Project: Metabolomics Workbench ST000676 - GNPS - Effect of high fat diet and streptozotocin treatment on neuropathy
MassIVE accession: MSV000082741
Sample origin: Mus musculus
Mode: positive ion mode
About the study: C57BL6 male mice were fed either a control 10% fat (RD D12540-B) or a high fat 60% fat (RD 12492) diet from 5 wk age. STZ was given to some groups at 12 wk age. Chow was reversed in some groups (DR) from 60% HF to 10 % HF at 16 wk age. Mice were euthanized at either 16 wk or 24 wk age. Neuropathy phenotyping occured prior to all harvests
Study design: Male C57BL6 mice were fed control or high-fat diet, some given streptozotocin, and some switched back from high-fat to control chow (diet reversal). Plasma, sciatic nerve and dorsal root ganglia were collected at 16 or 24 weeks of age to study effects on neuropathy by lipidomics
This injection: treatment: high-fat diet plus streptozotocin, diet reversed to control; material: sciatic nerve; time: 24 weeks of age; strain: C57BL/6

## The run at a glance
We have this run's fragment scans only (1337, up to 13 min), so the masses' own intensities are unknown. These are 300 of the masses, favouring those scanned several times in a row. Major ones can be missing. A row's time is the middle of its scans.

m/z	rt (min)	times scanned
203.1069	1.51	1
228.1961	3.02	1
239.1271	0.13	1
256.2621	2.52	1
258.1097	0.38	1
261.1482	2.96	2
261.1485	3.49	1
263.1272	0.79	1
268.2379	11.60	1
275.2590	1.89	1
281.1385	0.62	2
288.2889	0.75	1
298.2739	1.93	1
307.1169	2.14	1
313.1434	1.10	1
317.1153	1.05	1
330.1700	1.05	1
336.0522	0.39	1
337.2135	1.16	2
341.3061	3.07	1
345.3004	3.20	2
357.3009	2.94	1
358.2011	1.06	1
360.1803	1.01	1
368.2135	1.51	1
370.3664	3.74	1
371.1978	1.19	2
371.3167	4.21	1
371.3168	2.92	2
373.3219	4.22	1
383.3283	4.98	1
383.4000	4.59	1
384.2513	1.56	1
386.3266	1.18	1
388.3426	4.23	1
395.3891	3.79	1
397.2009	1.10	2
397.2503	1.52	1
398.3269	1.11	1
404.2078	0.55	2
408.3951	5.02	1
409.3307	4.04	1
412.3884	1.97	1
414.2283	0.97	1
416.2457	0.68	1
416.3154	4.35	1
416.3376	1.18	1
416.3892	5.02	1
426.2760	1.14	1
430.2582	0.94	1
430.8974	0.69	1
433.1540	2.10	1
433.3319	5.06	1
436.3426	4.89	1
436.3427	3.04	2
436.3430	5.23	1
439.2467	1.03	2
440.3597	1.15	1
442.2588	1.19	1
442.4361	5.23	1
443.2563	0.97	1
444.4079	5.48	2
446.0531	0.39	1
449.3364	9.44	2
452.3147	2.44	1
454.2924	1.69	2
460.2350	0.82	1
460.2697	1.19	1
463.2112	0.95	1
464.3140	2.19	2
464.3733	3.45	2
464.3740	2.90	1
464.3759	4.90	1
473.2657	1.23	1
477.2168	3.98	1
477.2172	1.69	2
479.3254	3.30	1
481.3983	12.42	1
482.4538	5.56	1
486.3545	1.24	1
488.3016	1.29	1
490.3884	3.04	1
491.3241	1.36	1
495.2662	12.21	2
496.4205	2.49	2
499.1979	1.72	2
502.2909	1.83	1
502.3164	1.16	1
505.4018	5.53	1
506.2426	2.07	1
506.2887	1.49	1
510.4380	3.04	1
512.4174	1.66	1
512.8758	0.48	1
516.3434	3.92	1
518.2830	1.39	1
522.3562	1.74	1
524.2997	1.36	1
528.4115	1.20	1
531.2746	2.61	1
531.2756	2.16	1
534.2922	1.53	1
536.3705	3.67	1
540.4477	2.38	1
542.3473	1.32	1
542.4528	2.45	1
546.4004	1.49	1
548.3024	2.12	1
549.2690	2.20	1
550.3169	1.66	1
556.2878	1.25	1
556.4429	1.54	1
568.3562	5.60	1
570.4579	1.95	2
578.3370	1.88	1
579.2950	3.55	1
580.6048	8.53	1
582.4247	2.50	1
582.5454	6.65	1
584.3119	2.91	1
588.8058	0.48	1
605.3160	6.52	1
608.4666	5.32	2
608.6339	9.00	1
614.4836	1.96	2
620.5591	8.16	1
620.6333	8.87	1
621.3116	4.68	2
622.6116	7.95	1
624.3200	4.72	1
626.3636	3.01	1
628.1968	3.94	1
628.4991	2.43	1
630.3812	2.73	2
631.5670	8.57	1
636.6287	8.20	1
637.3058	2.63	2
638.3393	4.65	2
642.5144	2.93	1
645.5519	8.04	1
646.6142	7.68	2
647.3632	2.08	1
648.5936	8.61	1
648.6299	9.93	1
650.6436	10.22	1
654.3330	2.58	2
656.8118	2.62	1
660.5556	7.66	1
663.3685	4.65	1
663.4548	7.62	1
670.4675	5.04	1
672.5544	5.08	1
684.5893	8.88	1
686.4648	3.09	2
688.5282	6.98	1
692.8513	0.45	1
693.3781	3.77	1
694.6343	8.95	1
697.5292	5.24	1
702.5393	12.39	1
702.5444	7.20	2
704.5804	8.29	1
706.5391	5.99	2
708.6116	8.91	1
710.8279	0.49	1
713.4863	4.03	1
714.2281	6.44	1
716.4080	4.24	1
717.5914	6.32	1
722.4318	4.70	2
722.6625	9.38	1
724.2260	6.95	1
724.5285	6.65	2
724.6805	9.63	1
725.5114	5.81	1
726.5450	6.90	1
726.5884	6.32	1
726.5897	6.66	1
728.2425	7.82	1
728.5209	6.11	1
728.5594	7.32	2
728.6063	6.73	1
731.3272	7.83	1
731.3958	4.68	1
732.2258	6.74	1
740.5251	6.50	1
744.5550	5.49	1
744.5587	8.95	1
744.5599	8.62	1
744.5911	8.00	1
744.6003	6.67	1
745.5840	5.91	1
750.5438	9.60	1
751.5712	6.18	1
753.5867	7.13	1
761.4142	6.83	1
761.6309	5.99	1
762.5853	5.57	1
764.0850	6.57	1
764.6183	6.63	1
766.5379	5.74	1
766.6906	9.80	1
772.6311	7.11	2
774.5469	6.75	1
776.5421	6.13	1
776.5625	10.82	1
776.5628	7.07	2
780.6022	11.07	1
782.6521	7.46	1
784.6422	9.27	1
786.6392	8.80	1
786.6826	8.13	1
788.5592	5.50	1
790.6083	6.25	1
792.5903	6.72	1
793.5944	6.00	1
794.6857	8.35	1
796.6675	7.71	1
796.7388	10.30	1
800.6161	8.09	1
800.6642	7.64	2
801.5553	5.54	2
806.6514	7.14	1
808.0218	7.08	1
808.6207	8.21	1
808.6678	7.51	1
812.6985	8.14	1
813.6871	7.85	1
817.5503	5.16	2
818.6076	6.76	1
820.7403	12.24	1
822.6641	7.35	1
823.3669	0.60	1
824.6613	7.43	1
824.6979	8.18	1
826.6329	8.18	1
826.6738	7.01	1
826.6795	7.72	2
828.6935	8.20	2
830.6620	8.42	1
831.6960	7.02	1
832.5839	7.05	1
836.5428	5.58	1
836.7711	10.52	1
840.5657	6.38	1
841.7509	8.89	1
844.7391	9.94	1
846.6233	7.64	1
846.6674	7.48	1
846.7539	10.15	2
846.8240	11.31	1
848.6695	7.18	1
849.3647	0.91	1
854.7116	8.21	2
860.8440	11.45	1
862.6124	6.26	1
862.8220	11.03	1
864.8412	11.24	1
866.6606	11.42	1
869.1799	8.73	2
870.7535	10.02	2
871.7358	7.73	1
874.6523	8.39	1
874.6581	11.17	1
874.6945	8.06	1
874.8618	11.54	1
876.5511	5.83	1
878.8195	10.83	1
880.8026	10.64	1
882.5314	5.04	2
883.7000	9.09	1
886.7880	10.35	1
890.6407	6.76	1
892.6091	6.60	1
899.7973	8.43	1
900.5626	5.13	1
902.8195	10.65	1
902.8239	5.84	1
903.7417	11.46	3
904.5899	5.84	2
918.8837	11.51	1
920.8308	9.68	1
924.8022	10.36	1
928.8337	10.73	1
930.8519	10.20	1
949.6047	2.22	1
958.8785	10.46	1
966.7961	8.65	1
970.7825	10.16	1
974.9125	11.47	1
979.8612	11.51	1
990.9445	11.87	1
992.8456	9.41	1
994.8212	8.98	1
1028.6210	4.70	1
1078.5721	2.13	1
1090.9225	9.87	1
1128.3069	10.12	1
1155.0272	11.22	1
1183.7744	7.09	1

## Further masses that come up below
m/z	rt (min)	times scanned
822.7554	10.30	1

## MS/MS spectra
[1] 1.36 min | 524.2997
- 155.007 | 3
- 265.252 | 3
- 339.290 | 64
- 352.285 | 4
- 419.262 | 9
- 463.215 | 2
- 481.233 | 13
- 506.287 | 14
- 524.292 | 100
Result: C24H46NO9P, [M+H]+: LPS 18:1 or an isomer (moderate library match). Class: lysophosphatidylserine.
Peak assignments:
  265.252: C18H33O+
  339.290: C21H39O3+
  352.285: C21H38NO3+
  506.287: C24H45NO8P+ (loss of H2O)
  524.292: C24H47NO9P+ (precursor)

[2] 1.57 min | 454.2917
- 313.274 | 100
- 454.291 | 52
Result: LPE 16:0, C21H44NO7P, [M+H]+; lysophosphatidylethanolamine by its class-specific fragments.
Peak assignments:
  313.274: C19H37O3+
  454.291: C21H45NO7P+ (precursor)

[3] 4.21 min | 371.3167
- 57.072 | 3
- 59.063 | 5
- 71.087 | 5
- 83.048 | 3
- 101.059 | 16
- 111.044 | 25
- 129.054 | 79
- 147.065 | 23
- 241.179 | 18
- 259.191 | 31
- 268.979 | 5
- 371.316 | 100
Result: [M+H]+, C22H42O4, CCCCC(CC)COC(=O)CCCCC(=O)OCC(CC)CCCC, Di(2-ethylhexyl) adipate [level 2]. Belongs to Fatty Acyls.
Peak assignments:
  101.059: C5H9O2+
  111.044: C6H7O2+
  129.054: C6H9O3+
  147.065: C6H11O4+
  241.179: C14H25O3+ (piece *C(=O)CCCCC(=O)OCC(CC)CCCC)
  259.191: C14H27O4+ (piece *OC(=O)CCCCC(=O)OCC(CC)CCCC)
  371.316: C22H43O4+ (precursor)

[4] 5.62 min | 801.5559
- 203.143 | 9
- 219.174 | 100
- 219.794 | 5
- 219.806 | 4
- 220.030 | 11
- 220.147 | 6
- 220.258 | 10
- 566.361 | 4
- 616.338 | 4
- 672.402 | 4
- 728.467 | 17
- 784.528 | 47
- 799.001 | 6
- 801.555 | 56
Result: [M+NH4]+ of C48H69N3O6; best candidate, uncertain: Irganox 3114, CC(C)(C)c1cc(Cn2c(=O)n(Cc3cc(C(C)(C)C)c(O)c(C(C)(C)C)c3)c(=O)n(Cc3cc(C(C)(C)C)c(O)c(C(C)(C)C)c3)c2=O)cc(C(C)(C)C)c1O. Likely class: Benzene and substituted derivatives.
Peak assignments:
  203.143: C14H19O+
  219.174: C15H23O+
  672.402: C40H54N3O6+
  728.467: C44H62N3O6+ (loss of C4H11N)
  784.528: C48H70N3O6+ (loss of NH3)
  801.555: C48H73N4O6+ (precursor)
Possible structures for C48H69N3O6 [M+NH4]+ (probability):
  Irganox 3114, CC(C)(C)c1cc(Cn2c(=O)n(Cc3cc(C(C)(C)C)c(O)c(C(C)(C)C)c3)c(=O)n(Cc3cc(C(C)(C)C)c(O)c(C(C)(C)C)c3)c2=O)cc(C(C)(C)C)c1O, p=0.66
  not listed, p=0.34

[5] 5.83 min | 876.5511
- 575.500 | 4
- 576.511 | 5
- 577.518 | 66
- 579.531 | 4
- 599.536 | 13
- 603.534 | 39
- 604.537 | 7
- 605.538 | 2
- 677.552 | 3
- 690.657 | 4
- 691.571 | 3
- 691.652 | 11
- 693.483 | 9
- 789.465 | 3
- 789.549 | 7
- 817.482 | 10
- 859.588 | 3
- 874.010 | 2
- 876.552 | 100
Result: Probably PC 42:10, C50H80NO8P, as [M+Na]+. This scan alone may not settle the call.
Peak assignments:
  817.482: C47H71NaO8P+ (loss of C3H9N)
  876.552: C50H80NNaO8P+ (precursor)

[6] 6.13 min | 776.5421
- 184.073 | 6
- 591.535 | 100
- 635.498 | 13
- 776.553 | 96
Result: phosphatidylserine; PS 35:1; C41H78NO10P; [M+H]+. Only the total of carbons and double bonds is known.
Peak assignments:
  591.535: C38H71O4+
  635.498: C35H72O7P+

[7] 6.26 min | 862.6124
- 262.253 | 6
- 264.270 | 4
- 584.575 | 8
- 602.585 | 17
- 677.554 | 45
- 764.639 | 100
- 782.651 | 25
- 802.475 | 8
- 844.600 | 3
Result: [M+H]+ of SHexCer 40:2;O2, C46H87NO11S.
Peak assignments:
  262.253: C18H32N+
  602.585: C40H76NO2+
  764.639: C46H86NO7+ (loss of H2O4S)
  782.651: C46H88NO8+ (loss of SO3)

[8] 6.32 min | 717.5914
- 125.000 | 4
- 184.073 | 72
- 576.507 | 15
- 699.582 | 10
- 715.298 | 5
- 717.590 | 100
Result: [M+H]+ of SM 35:1;O2, C40H81N2O6P (rule-based lipid annotation).
Peak assignments:
  125.000: C2H6O4P+
  184.073: C5H15NO4P+
  699.582: C40H80N2O5P+ (loss of H2O)
  717.590: C40H82N2O6P+ (precursor)

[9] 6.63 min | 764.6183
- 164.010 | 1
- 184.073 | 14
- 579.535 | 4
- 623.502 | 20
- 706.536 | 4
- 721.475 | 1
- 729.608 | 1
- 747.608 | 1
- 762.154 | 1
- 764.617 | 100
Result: Tentatively the lipid PC O-34:0;O (C42H86NO8P, [M+H]+).
Peak assignments:
  164.010: C4H7NO4P+
  184.073: C5H15NO4P+
  579.535: C37H71O4+
  623.502: C34H72O7P+
  706.536: C38H77NO8P+ (loss of C4H10)
  764.617: C42H87NO8P+ (precursor)

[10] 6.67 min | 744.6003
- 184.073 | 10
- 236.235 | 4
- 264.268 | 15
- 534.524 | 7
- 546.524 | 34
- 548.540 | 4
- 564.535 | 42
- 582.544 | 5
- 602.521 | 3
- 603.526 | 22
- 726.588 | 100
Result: Tentatively the lipid HexCer 36:1;O3 (C42H81NO9, [M+H]+).
Peak assignments:
  264.268: C18H34N+
  534.524: C35H68NO2+
  546.524: C36H68NO2+
  548.540: C36H70NO2+
  564.535: C36H70NO3+
  582.544: C36H72NO4+
  726.588: C42H80NO8+ (loss of H2O)

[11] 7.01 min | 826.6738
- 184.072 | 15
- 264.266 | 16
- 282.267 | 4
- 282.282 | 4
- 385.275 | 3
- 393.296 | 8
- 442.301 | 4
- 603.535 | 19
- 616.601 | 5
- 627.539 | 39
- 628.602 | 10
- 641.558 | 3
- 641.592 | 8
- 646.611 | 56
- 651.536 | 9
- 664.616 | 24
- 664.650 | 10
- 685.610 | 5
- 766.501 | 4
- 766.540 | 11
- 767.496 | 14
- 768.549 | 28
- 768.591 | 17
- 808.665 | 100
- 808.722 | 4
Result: Probably HexCer 42:2;O3, C48H91NO9, as [M+H]+.
Peak assignments:
  603.535: C39H71O4+
  616.601: C41H78NO2+
  628.602: C42H78NO2+
  646.611: C42H80NO3+
  651.536: C36H75O9+
  664.616: C46H80O2+•
  664.650: C47H84O+•
  685.610: C45H81O4+
  808.665: C48H90NO8+ (loss of H2O)

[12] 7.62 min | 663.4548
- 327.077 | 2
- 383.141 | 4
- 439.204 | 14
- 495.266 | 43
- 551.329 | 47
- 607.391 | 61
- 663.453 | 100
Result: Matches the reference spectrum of Tris(2,4-di-tert-butylphenyl)phosphate. Formula C42H63O4P, ion [M+H]+, structure CC(C)(C)c1ccc(OP(=O)(Oc2ccc(C(C)(C)C)cc2C(C)(C)C)Oc2ccc(C(C)(C)C)cc2C(C)(C)C)c(C(C)(C)C)c1. Class: Organic phosphoric acids and derivatives.
Peak assignments:
  383.141: C22H24O4P+
  439.204: C26H32O4P+
  495.266: C30H40O4P+
  551.329: C34H48O4P+
  607.391: C38H56O4P+ (loss of C4H8)
  663.453: C42H64O4P+ (precursor)

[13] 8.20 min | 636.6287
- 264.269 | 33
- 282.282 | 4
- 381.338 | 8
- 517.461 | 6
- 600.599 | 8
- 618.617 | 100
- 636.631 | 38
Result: Tentatively the lipid Cer 41:1;O2 (C41H81NO3, [M+H]+).
Peak assignments:
  264.269: C18H34N+
  381.338: C24H45O3+
  618.617: C41H80NO2+ (loss of H2O)
  636.631: C41H82NO3+ (precursor)

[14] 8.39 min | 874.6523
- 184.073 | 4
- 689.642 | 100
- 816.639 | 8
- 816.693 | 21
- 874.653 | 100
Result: Fragments are those of a phosphatidylserine. Mass fits PS 42:1, C48H92NO10P, as [M+H]+.
Peak assignments:
  689.642: C45H85O4+
  874.653: C48H93NO10P+ (precursor)

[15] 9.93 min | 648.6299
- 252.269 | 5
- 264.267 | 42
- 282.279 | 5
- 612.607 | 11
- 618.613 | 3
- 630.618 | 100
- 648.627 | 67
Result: Fragments are those of a ceramide. Mass fits Cer 18:1;O2/24:1, C42H81NO3, as [M+H]+. Double-bond positions are not determined.
Peak assignments:
  252.269: C17H34N+
  264.267: C18H34N+
  282.279: C18H36NO+
  612.607: C42H78NO+ (loss of 2 H2O)
  630.618: C42H80NO2+ (loss of H2O)
  648.627: C42H82NO3+ (precursor)

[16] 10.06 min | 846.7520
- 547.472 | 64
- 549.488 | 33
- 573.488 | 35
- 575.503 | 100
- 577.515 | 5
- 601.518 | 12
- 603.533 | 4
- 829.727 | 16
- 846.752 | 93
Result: triacylglycerol; TG 50:3; C53H96O6; [M+NH4]+.
Peak assignments:
  547.472: C35H63O4+
  549.488: C35H65O4+
  573.488: C37H65O4+
  575.503: C37H67O4+
  577.515: C37H69O4+
  601.518: C39H69O4+
  603.533: C39H71O4+
  829.727: C53H97O6+ (loss of NH3)
  846.752: C53H100NO6+ (precursor)

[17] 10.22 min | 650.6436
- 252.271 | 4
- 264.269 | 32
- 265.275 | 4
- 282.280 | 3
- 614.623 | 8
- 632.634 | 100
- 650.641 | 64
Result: Cer 18:1;O2/24:0, C42H83NO3, [M+H]+; ceramide by its class-specific fragments.
Peak assignments:
  264.269: C18H34N+
  614.623: C42H80NO+ (loss of 2 H2O)
  632.634: C42H82NO2+ (loss of H2O)
  650.641: C42H84NO3+ (precursor)

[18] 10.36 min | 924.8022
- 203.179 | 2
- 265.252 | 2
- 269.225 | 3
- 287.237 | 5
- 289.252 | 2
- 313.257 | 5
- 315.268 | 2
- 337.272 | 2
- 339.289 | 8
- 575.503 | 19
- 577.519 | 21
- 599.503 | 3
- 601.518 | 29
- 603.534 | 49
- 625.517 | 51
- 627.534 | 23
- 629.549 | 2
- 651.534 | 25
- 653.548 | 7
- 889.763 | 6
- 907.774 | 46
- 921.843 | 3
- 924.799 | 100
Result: Lipid: TG 56:6 (C59H102O6, [M+NH4]+).
Peak assignments:
  203.179: C15H23+
  269.225: C20H29+
  287.237: C20H31O+
  315.268: C22H35O+
  339.289: C21H39O3+
  575.503: C37H67O4+
  577.519: C37H69O4+
  599.503: C39H67O4+
  601.518: C39H69O4+
  603.534: C39H71O4+
  625.517: C41H69O4+
  627.534: C41H71O4+
  629.549: C41H73O4+
  651.534: C43H71O4+
  653.548: C43H73O4+
  889.763: C59H101O5+ (loss of H2O + NH3)
  907.774: C59H103O6+ (loss of NH3)
  924.799: C59H106NO6+ (precursor)

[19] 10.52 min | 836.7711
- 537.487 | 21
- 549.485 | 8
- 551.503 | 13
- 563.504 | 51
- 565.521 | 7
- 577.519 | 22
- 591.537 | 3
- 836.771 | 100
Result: [M+NH4]+ of TG 49:1, C52H98O6 (rule-based lipid annotation). Sum composition; the individual chains are not resolved.
Peak assignments:
  537.487: C34H65O4+
  549.485: C35H65O4+
  551.503: C35H67O4+
  563.504: C36H67O4+
  565.521: C36H69O4+
  577.519: C37H69O4+
  591.537: C38H71O4+
  836.771: C52H102NO6+ (precursor)

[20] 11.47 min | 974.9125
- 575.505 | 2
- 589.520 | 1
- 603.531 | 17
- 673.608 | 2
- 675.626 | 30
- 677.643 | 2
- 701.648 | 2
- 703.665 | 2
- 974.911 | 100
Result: triacylglycerol; TG 59:2; C62H116O6; [M+NH4]+.
Peak assignments:
  575.505: C37H67O4+
  589.520: C38H69O4+
  603.531: C39H71O4+
  673.608: C44H81O4+
  675.626: C44H83O4+
  677.643: C44H85O4+
  974.911: C62H120NO6+ (precursor)

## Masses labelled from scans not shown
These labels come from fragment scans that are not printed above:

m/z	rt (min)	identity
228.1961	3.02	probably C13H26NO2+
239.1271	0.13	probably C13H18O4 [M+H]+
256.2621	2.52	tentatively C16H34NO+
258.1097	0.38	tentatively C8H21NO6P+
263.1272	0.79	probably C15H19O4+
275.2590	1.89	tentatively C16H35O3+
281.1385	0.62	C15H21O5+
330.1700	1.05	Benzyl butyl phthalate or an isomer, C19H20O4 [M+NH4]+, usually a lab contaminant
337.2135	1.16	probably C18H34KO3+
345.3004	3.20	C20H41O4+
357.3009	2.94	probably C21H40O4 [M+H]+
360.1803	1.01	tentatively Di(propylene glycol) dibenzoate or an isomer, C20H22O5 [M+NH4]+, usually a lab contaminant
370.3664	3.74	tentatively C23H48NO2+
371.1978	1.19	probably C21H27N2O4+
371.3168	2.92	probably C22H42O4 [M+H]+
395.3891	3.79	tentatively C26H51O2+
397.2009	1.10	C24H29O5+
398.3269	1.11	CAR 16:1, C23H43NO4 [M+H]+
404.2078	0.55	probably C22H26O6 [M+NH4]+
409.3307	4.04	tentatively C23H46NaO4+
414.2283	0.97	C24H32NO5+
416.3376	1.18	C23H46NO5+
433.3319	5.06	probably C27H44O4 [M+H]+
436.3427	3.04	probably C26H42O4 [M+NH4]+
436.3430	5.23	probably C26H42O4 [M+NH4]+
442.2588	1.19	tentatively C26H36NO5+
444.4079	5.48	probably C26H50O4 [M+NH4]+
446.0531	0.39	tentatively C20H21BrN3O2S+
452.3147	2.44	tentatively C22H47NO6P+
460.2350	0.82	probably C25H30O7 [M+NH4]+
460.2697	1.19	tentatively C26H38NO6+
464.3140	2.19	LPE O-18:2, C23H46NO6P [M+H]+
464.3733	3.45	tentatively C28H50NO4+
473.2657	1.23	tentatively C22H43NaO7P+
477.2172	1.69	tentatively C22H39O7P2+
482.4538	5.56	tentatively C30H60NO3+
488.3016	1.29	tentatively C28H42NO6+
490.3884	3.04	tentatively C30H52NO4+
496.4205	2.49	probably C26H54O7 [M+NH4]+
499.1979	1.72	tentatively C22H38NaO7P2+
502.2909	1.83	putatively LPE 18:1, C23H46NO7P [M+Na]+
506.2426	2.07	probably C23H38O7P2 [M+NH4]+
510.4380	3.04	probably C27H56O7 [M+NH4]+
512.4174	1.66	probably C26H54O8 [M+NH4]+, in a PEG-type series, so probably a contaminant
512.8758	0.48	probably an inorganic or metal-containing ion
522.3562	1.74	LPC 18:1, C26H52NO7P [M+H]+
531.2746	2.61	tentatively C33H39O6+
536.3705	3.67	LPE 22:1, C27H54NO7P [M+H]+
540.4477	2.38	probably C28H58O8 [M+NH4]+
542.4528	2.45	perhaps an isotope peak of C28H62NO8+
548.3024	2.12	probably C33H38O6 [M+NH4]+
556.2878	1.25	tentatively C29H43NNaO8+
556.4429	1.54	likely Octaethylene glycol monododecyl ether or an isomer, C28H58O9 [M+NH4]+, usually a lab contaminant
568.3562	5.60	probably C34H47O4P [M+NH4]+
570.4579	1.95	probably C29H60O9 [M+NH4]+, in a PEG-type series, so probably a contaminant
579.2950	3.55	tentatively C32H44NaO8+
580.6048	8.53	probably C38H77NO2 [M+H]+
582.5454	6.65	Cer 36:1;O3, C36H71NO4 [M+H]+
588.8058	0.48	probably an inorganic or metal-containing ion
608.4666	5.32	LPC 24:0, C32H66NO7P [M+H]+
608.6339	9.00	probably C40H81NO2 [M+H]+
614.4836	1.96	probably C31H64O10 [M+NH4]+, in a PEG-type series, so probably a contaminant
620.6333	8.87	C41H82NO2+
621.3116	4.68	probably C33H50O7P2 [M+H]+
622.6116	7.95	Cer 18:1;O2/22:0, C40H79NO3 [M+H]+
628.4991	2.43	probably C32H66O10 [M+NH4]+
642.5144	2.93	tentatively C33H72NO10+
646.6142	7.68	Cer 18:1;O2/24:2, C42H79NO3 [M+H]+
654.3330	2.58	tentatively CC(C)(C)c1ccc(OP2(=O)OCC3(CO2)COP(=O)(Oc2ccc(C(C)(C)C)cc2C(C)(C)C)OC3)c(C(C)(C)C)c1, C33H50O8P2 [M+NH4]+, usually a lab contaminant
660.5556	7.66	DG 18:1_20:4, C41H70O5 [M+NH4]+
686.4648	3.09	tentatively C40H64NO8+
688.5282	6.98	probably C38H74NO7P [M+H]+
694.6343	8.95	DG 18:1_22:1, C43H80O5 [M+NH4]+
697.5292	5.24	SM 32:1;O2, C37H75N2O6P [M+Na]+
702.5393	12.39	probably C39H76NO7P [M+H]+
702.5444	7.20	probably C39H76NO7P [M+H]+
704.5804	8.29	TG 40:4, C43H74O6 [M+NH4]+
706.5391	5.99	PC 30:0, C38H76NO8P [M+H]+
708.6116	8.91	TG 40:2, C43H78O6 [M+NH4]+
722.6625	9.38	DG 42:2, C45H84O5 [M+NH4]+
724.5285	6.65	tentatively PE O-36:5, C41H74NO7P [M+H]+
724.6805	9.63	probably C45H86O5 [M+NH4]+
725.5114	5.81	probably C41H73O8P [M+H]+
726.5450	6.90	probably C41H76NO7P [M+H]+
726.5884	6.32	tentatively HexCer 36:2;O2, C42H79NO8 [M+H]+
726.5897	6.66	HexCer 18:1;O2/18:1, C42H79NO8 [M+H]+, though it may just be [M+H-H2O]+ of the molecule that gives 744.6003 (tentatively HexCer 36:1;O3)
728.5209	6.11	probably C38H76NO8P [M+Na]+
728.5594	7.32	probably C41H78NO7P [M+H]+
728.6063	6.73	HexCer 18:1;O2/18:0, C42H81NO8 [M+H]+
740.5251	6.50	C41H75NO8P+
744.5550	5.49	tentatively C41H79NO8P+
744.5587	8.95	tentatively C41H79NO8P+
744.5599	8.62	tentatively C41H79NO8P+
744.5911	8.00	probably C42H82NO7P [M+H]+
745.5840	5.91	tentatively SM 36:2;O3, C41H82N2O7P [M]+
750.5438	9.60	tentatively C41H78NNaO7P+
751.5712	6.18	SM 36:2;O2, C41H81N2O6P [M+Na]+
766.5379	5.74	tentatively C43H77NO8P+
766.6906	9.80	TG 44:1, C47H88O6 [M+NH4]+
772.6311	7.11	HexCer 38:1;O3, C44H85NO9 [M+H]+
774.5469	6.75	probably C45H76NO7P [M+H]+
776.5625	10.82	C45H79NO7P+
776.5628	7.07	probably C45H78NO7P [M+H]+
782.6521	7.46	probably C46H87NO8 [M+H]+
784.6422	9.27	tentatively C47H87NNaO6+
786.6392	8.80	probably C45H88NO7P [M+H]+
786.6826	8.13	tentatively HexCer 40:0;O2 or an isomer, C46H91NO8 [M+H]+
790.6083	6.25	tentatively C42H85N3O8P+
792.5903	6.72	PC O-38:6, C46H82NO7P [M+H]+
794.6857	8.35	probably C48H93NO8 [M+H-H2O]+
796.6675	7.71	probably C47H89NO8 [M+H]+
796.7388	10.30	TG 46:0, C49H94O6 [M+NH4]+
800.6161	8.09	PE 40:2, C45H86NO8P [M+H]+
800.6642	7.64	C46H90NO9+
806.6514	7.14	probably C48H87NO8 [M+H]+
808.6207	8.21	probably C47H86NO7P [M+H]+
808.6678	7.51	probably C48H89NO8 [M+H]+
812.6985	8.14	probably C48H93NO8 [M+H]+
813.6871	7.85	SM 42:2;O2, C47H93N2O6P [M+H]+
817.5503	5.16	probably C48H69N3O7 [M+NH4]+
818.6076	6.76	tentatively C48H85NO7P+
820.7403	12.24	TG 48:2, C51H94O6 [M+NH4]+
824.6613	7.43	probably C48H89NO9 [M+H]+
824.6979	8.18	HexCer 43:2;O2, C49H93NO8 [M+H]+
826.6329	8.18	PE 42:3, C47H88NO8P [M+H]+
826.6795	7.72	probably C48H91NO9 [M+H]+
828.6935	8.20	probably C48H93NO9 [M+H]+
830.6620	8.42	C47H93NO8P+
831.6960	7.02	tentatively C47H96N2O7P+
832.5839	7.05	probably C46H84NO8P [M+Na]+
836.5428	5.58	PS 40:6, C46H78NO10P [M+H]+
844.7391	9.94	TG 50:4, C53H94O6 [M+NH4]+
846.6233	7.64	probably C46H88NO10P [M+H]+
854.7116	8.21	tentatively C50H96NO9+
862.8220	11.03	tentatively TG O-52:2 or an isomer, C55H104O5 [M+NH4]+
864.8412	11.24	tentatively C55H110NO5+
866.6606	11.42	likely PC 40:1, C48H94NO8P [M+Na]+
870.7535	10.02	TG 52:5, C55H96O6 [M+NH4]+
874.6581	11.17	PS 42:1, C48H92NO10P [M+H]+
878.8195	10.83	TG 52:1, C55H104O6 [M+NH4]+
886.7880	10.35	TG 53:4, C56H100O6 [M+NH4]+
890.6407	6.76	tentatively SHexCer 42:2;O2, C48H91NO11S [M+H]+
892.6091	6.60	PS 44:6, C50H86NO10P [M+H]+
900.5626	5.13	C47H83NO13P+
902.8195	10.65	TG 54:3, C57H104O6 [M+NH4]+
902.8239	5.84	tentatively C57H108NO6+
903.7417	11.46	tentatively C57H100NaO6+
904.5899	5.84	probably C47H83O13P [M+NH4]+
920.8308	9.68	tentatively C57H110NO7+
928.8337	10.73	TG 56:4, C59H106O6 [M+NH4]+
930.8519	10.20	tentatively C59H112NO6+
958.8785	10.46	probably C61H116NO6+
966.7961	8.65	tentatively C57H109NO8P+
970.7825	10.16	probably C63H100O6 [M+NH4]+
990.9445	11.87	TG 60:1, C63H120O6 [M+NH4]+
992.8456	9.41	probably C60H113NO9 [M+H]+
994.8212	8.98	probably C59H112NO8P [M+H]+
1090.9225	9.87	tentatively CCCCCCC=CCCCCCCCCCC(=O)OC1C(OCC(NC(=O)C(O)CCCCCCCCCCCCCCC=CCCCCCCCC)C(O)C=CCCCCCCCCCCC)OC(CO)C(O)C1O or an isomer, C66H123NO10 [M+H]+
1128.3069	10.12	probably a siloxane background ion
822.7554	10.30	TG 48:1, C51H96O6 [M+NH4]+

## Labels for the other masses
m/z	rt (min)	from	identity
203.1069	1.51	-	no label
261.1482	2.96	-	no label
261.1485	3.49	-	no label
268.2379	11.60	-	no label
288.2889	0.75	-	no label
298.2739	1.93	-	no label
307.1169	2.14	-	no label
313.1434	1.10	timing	probably [M+H]+ of the molecule that gives 330.1700 (Benzyl butyl phthalate or an isomer), usually a lab contaminant
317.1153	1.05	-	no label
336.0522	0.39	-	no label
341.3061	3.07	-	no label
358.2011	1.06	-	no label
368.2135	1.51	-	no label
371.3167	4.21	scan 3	putatively Di(2-ethylhexyl) adipate, C22H42O4 [M+H]+, usually a lab contaminant
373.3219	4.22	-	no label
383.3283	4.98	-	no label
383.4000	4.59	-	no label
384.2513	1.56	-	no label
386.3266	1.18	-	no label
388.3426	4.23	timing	probably [M+NH4]+ of the molecule that gives 371.3167 (putatively Di(2-ethylhexyl) adipate), usually a lab contaminant
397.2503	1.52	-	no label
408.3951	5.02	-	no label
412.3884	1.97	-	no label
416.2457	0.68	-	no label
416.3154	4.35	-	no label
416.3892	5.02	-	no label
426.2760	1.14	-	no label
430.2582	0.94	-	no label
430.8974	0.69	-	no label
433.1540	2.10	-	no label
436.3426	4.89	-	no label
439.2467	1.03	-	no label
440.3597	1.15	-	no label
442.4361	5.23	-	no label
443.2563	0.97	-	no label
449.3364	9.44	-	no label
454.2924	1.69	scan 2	LPE 16:0, C21H44NO7P [M+H]+
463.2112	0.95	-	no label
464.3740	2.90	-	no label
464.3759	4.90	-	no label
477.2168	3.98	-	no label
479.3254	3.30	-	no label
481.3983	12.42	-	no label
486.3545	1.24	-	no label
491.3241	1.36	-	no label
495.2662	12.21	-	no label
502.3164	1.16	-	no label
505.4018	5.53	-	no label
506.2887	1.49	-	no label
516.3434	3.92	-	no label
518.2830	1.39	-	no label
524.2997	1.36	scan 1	tentatively LPS 18:1 or an isomer, C24H46NO9P [M+H]+
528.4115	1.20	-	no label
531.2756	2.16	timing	probably [M+H]+ of the molecule that gives 548.3024 (C33H38O6)
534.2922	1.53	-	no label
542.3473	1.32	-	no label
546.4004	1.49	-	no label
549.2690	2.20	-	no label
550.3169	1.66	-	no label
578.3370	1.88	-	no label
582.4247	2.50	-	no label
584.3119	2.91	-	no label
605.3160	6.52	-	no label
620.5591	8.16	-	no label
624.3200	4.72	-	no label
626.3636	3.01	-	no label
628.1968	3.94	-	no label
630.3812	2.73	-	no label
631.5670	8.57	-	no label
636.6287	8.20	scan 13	tentatively Cer 41:1;O2, C41H81NO3 [M+H]+
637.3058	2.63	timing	probably [M+H]+ of the molecule that gives 654.3330 (C33H50O8P2), usually a lab contaminant
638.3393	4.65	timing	probably [M+NH4]+ of the molecule that gives 621.3116 (C33H50O7P2)
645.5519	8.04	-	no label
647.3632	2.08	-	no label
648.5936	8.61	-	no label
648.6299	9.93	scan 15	Cer 18:1;O2/24:1, C42H81NO3 [M+H]+
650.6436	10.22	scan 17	Cer 18:1;O2/24:0, C42H83NO3 [M+H]+
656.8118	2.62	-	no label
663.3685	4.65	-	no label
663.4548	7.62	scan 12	putatively Tris(2,4-di-tert-butylphenyl)phosphate, C42H63O4P [M+H]+, usually a lab contaminant
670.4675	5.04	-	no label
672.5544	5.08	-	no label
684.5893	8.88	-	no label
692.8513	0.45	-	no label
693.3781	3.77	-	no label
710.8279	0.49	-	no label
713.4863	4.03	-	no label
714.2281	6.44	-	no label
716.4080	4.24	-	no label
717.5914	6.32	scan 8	SM 35:1;O2, C40H81N2O6P [M+H]+
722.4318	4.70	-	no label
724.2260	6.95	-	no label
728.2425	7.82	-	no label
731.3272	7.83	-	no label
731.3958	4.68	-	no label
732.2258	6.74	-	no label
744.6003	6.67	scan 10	tentatively HexCer 36:1;O3, C42H81NO9 [M+H]+
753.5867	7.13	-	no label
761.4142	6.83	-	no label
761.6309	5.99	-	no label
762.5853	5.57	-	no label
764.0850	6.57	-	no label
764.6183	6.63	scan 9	tentatively PC O-34:0;O, C42H86NO8P [M+H]+
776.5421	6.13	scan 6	PS 35:1, C41H78NO10P [M+H]+
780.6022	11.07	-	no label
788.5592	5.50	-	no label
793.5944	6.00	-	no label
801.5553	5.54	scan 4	tentatively Irganox 3114, C48H69N3O6 [M+NH4]+, usually a lab contaminant
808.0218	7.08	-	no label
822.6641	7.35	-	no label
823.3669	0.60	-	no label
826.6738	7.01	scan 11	likely HexCer 42:2;O3, C48H91NO9 [M+H]+
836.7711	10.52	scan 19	TG 49:1, C52H98O6 [M+NH4]+
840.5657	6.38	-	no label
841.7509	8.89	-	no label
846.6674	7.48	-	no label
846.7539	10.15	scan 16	TG 50:3, C53H96O6 [M+NH4]+
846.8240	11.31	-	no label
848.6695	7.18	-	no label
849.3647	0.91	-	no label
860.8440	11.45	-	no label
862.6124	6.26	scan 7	SHexCer 40:2;O2, C46H87NO11S [M+H]+
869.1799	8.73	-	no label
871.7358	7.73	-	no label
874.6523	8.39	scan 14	PS 42:1, C48H92NO10P [M+H]+
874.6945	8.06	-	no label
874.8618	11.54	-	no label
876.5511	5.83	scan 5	likely PC 42:10, C50H80NO8P [M+Na]+
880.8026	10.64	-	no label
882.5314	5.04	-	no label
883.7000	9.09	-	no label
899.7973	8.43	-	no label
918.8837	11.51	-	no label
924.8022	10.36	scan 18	TG 56:6, C59H102O6 [M+NH4]+
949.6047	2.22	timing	probably [2M+Na]+ of the molecule that gives 464.3140 (LPE O-18:2)
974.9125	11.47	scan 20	TG 59:2, C62H116O6 [M+NH4]+
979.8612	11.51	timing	probably [M+Na]+ of the molecule that gives 974.9125 (TG 59:2)
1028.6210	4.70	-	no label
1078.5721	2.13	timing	probably [2M+NH4]+ of the molecule that gives 548.3024 (C33H38O6)
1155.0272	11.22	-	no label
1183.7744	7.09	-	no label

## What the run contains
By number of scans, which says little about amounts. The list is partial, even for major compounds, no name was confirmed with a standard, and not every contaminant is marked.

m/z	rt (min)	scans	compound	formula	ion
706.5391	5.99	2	PC 30:0	C38H76NO8P	[M+H]+
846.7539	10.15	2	TG 50:3	C53H96O6	[M+NH4]+
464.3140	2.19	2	LPE O-18:2	C23H46NO6P	[M+H]+
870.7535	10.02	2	TG 52:5	C55H96O6	[M+NH4]+
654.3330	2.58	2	tentatively CC(C)(C)c1ccc(OP2(=O)OCC3(CO2)COP(=O)(Oc2ccc(C(C)(C)C)cc2C(C)(C)C)OC3)c(C(C)(C)C)c1, usually a lab contaminant	C33H50O8P2	[M+NH4]+
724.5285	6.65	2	tentatively PE O-36:5	C41H74NO7P	[M+H]+
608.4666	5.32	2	LPC 24:0	C32H66NO7P	[M+H]+
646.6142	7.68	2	Cer 18:1;O2/24:2	C42H79NO3	[M+H]+
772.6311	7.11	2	HexCer 38:1;O3	C44H85NO9	[M+H]+
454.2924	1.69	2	LPE 16:0	C21H44NO7P	[M+H]+
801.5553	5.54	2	tentatively Irganox 3114, usually a lab contaminant	C48H69N3O6	[M+NH4]+
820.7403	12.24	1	TG 48:2	C51H94O6	[M+NH4]+
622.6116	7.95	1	Cer 18:1;O2/22:0	C40H79NO3	[M+H]+
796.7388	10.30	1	TG 46:0	C49H94O6	[M+NH4]+
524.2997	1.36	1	tentatively LPS 18:1 or an isomer	C24H46NO9P	[M+H]+
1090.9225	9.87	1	tentatively CCCCCCC=CCCCCCCCCCC(=O)OC1C(OCC(NC(=O)C(O)CCCCCCCCCCCCCCC=CCCCCCCCC)C(O)C=CCCCCCCCCCCC)OC(CO)C(O)C1O or an isomer	C66H123NO10	[M+H]+
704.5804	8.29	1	TG 40:4	C43H74O6	[M+NH4]+
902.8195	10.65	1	TG 54:3	C57H104O6	[M+NH4]+
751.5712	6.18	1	SM 36:2;O2	C41H81N2O6P	[M+Na]+
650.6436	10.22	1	Cer 18:1;O2/24:0	C42H83NO3	[M+H]+
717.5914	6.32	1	SM 35:1;O2	C40H81N2O6P	[M+H]+
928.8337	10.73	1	TG 56:4	C59H106O6	[M+NH4]+
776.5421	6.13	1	PS 35:1	C41H78NO10P	[M+H]+
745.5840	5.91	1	tentatively SM 36:2;O3	C41H82N2O7P	[M]+
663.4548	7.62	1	putatively Tris(2,4-di-tert-butylphenyl)phosphate, usually a lab contaminant	C42H63O4P	[M+H]+
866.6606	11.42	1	likely PC 40:1	C48H94NO8P	[M+Na]+
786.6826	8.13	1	tentatively HexCer 40:0;O2 or an isomer	C46H91NO8	[M+H]+
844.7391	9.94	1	TG 50:4	C53H94O6	[M+NH4]+
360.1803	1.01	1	tentatively Di(propylene glycol) dibenzoate or an isomer, usually a lab contaminant	C20H22O5	[M+NH4]+
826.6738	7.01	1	likely HexCer 42:2;O3	C48H91NO9	[M+H]+
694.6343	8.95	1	DG 18:1_22:1	C43H80O5	[M+NH4]+
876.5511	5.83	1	likely PC 42:10	C50H80NO8P	[M+Na]+
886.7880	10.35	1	TG 53:4	C56H100O6	[M+NH4]+
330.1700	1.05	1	Benzyl butyl phthalate or an isomer, usually a lab contaminant	C19H20O4	[M+NH4]+
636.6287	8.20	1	tentatively Cer 41:1;O2	C41H81NO3	[M+H]+
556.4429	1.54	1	likely Octaethylene glycol monododecyl ether or an isomer, usually a lab contaminant	C28H58O9	[M+NH4]+
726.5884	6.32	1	tentatively HexCer 36:2;O2	C42H79NO8	[M+H]+
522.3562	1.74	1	LPC 18:1	C26H52NO7P	[M+H]+
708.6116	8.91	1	TG 40:2	C43H78O6	[M+NH4]+
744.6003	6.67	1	tentatively HexCer 36:1;O3	C42H81NO9	[M+H]+
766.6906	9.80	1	TG 44:1	C47H88O6	[M+NH4]+
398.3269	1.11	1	CAR 16:1	C23H43NO4	[M+H]+
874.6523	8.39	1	PS 42:1	C48H92NO10P	[M+H]+
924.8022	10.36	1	TG 56:6	C59H102O6	[M+NH4]+
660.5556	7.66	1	DG 18:1_20:4	C41H70O5	[M+NH4]+
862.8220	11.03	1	tentatively TG O-52:2 or an isomer	C55H104O5	[M+NH4]+
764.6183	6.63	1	tentatively PC O-34:0;O	C42H86NO8P	[M+H]+
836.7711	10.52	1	TG 49:1	C52H98O6	[M+NH4]+
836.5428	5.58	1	PS 40:6	C46H78NO10P	[M+H]+
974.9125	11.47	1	TG 59:2	C62H116O6	[M+NH4]+
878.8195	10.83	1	TG 52:1	C55H104O6	[M+NH4]+
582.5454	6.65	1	Cer 36:1;O3	C36H71NO4	[M+H]+
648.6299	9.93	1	Cer 18:1;O2/24:1	C42H81NO3	[M+H]+
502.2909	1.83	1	putatively LPE 18:1	C23H46NO7P	[M+Na]+
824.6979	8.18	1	HexCer 43:2;O2	C49H93NO8	[M+H]+
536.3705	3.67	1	LPE 22:1	C27H54NO7P	[M+H]+
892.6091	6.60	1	PS 44:6	C50H86NO10P	[M+H]+
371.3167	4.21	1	putatively Di(2-ethylhexyl) adipate, usually a lab contaminant	C22H42O4	[M+H]+
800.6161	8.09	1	PE 40:2	C45H86NO8P	[M+H]+
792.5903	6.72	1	PC O-38:6	C46H82NO7P	[M+H]+
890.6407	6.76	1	tentatively SHexCer 42:2;O2	C48H91NO11S	[M+H]+
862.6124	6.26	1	SHexCer 40:2;O2	C46H87NO11S	[M+H]+
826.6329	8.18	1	PE 42:3	C47H88NO8P	[M+H]+
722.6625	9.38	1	DG 42:2	C45H84O5	[M+NH4]+
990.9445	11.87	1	TG 60:1	C63H120O6	[M+NH4]+
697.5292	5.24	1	SM 32:1;O2	C37H75N2O6P	[M+Na]+
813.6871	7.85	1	SM 42:2;O2	C47H93N2O6P	[M+H]+
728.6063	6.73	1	HexCer 18:1;O2/18:0	C42H81NO8	[M+H]+
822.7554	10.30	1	TG 48:1	C51H96O6	[M+NH4]+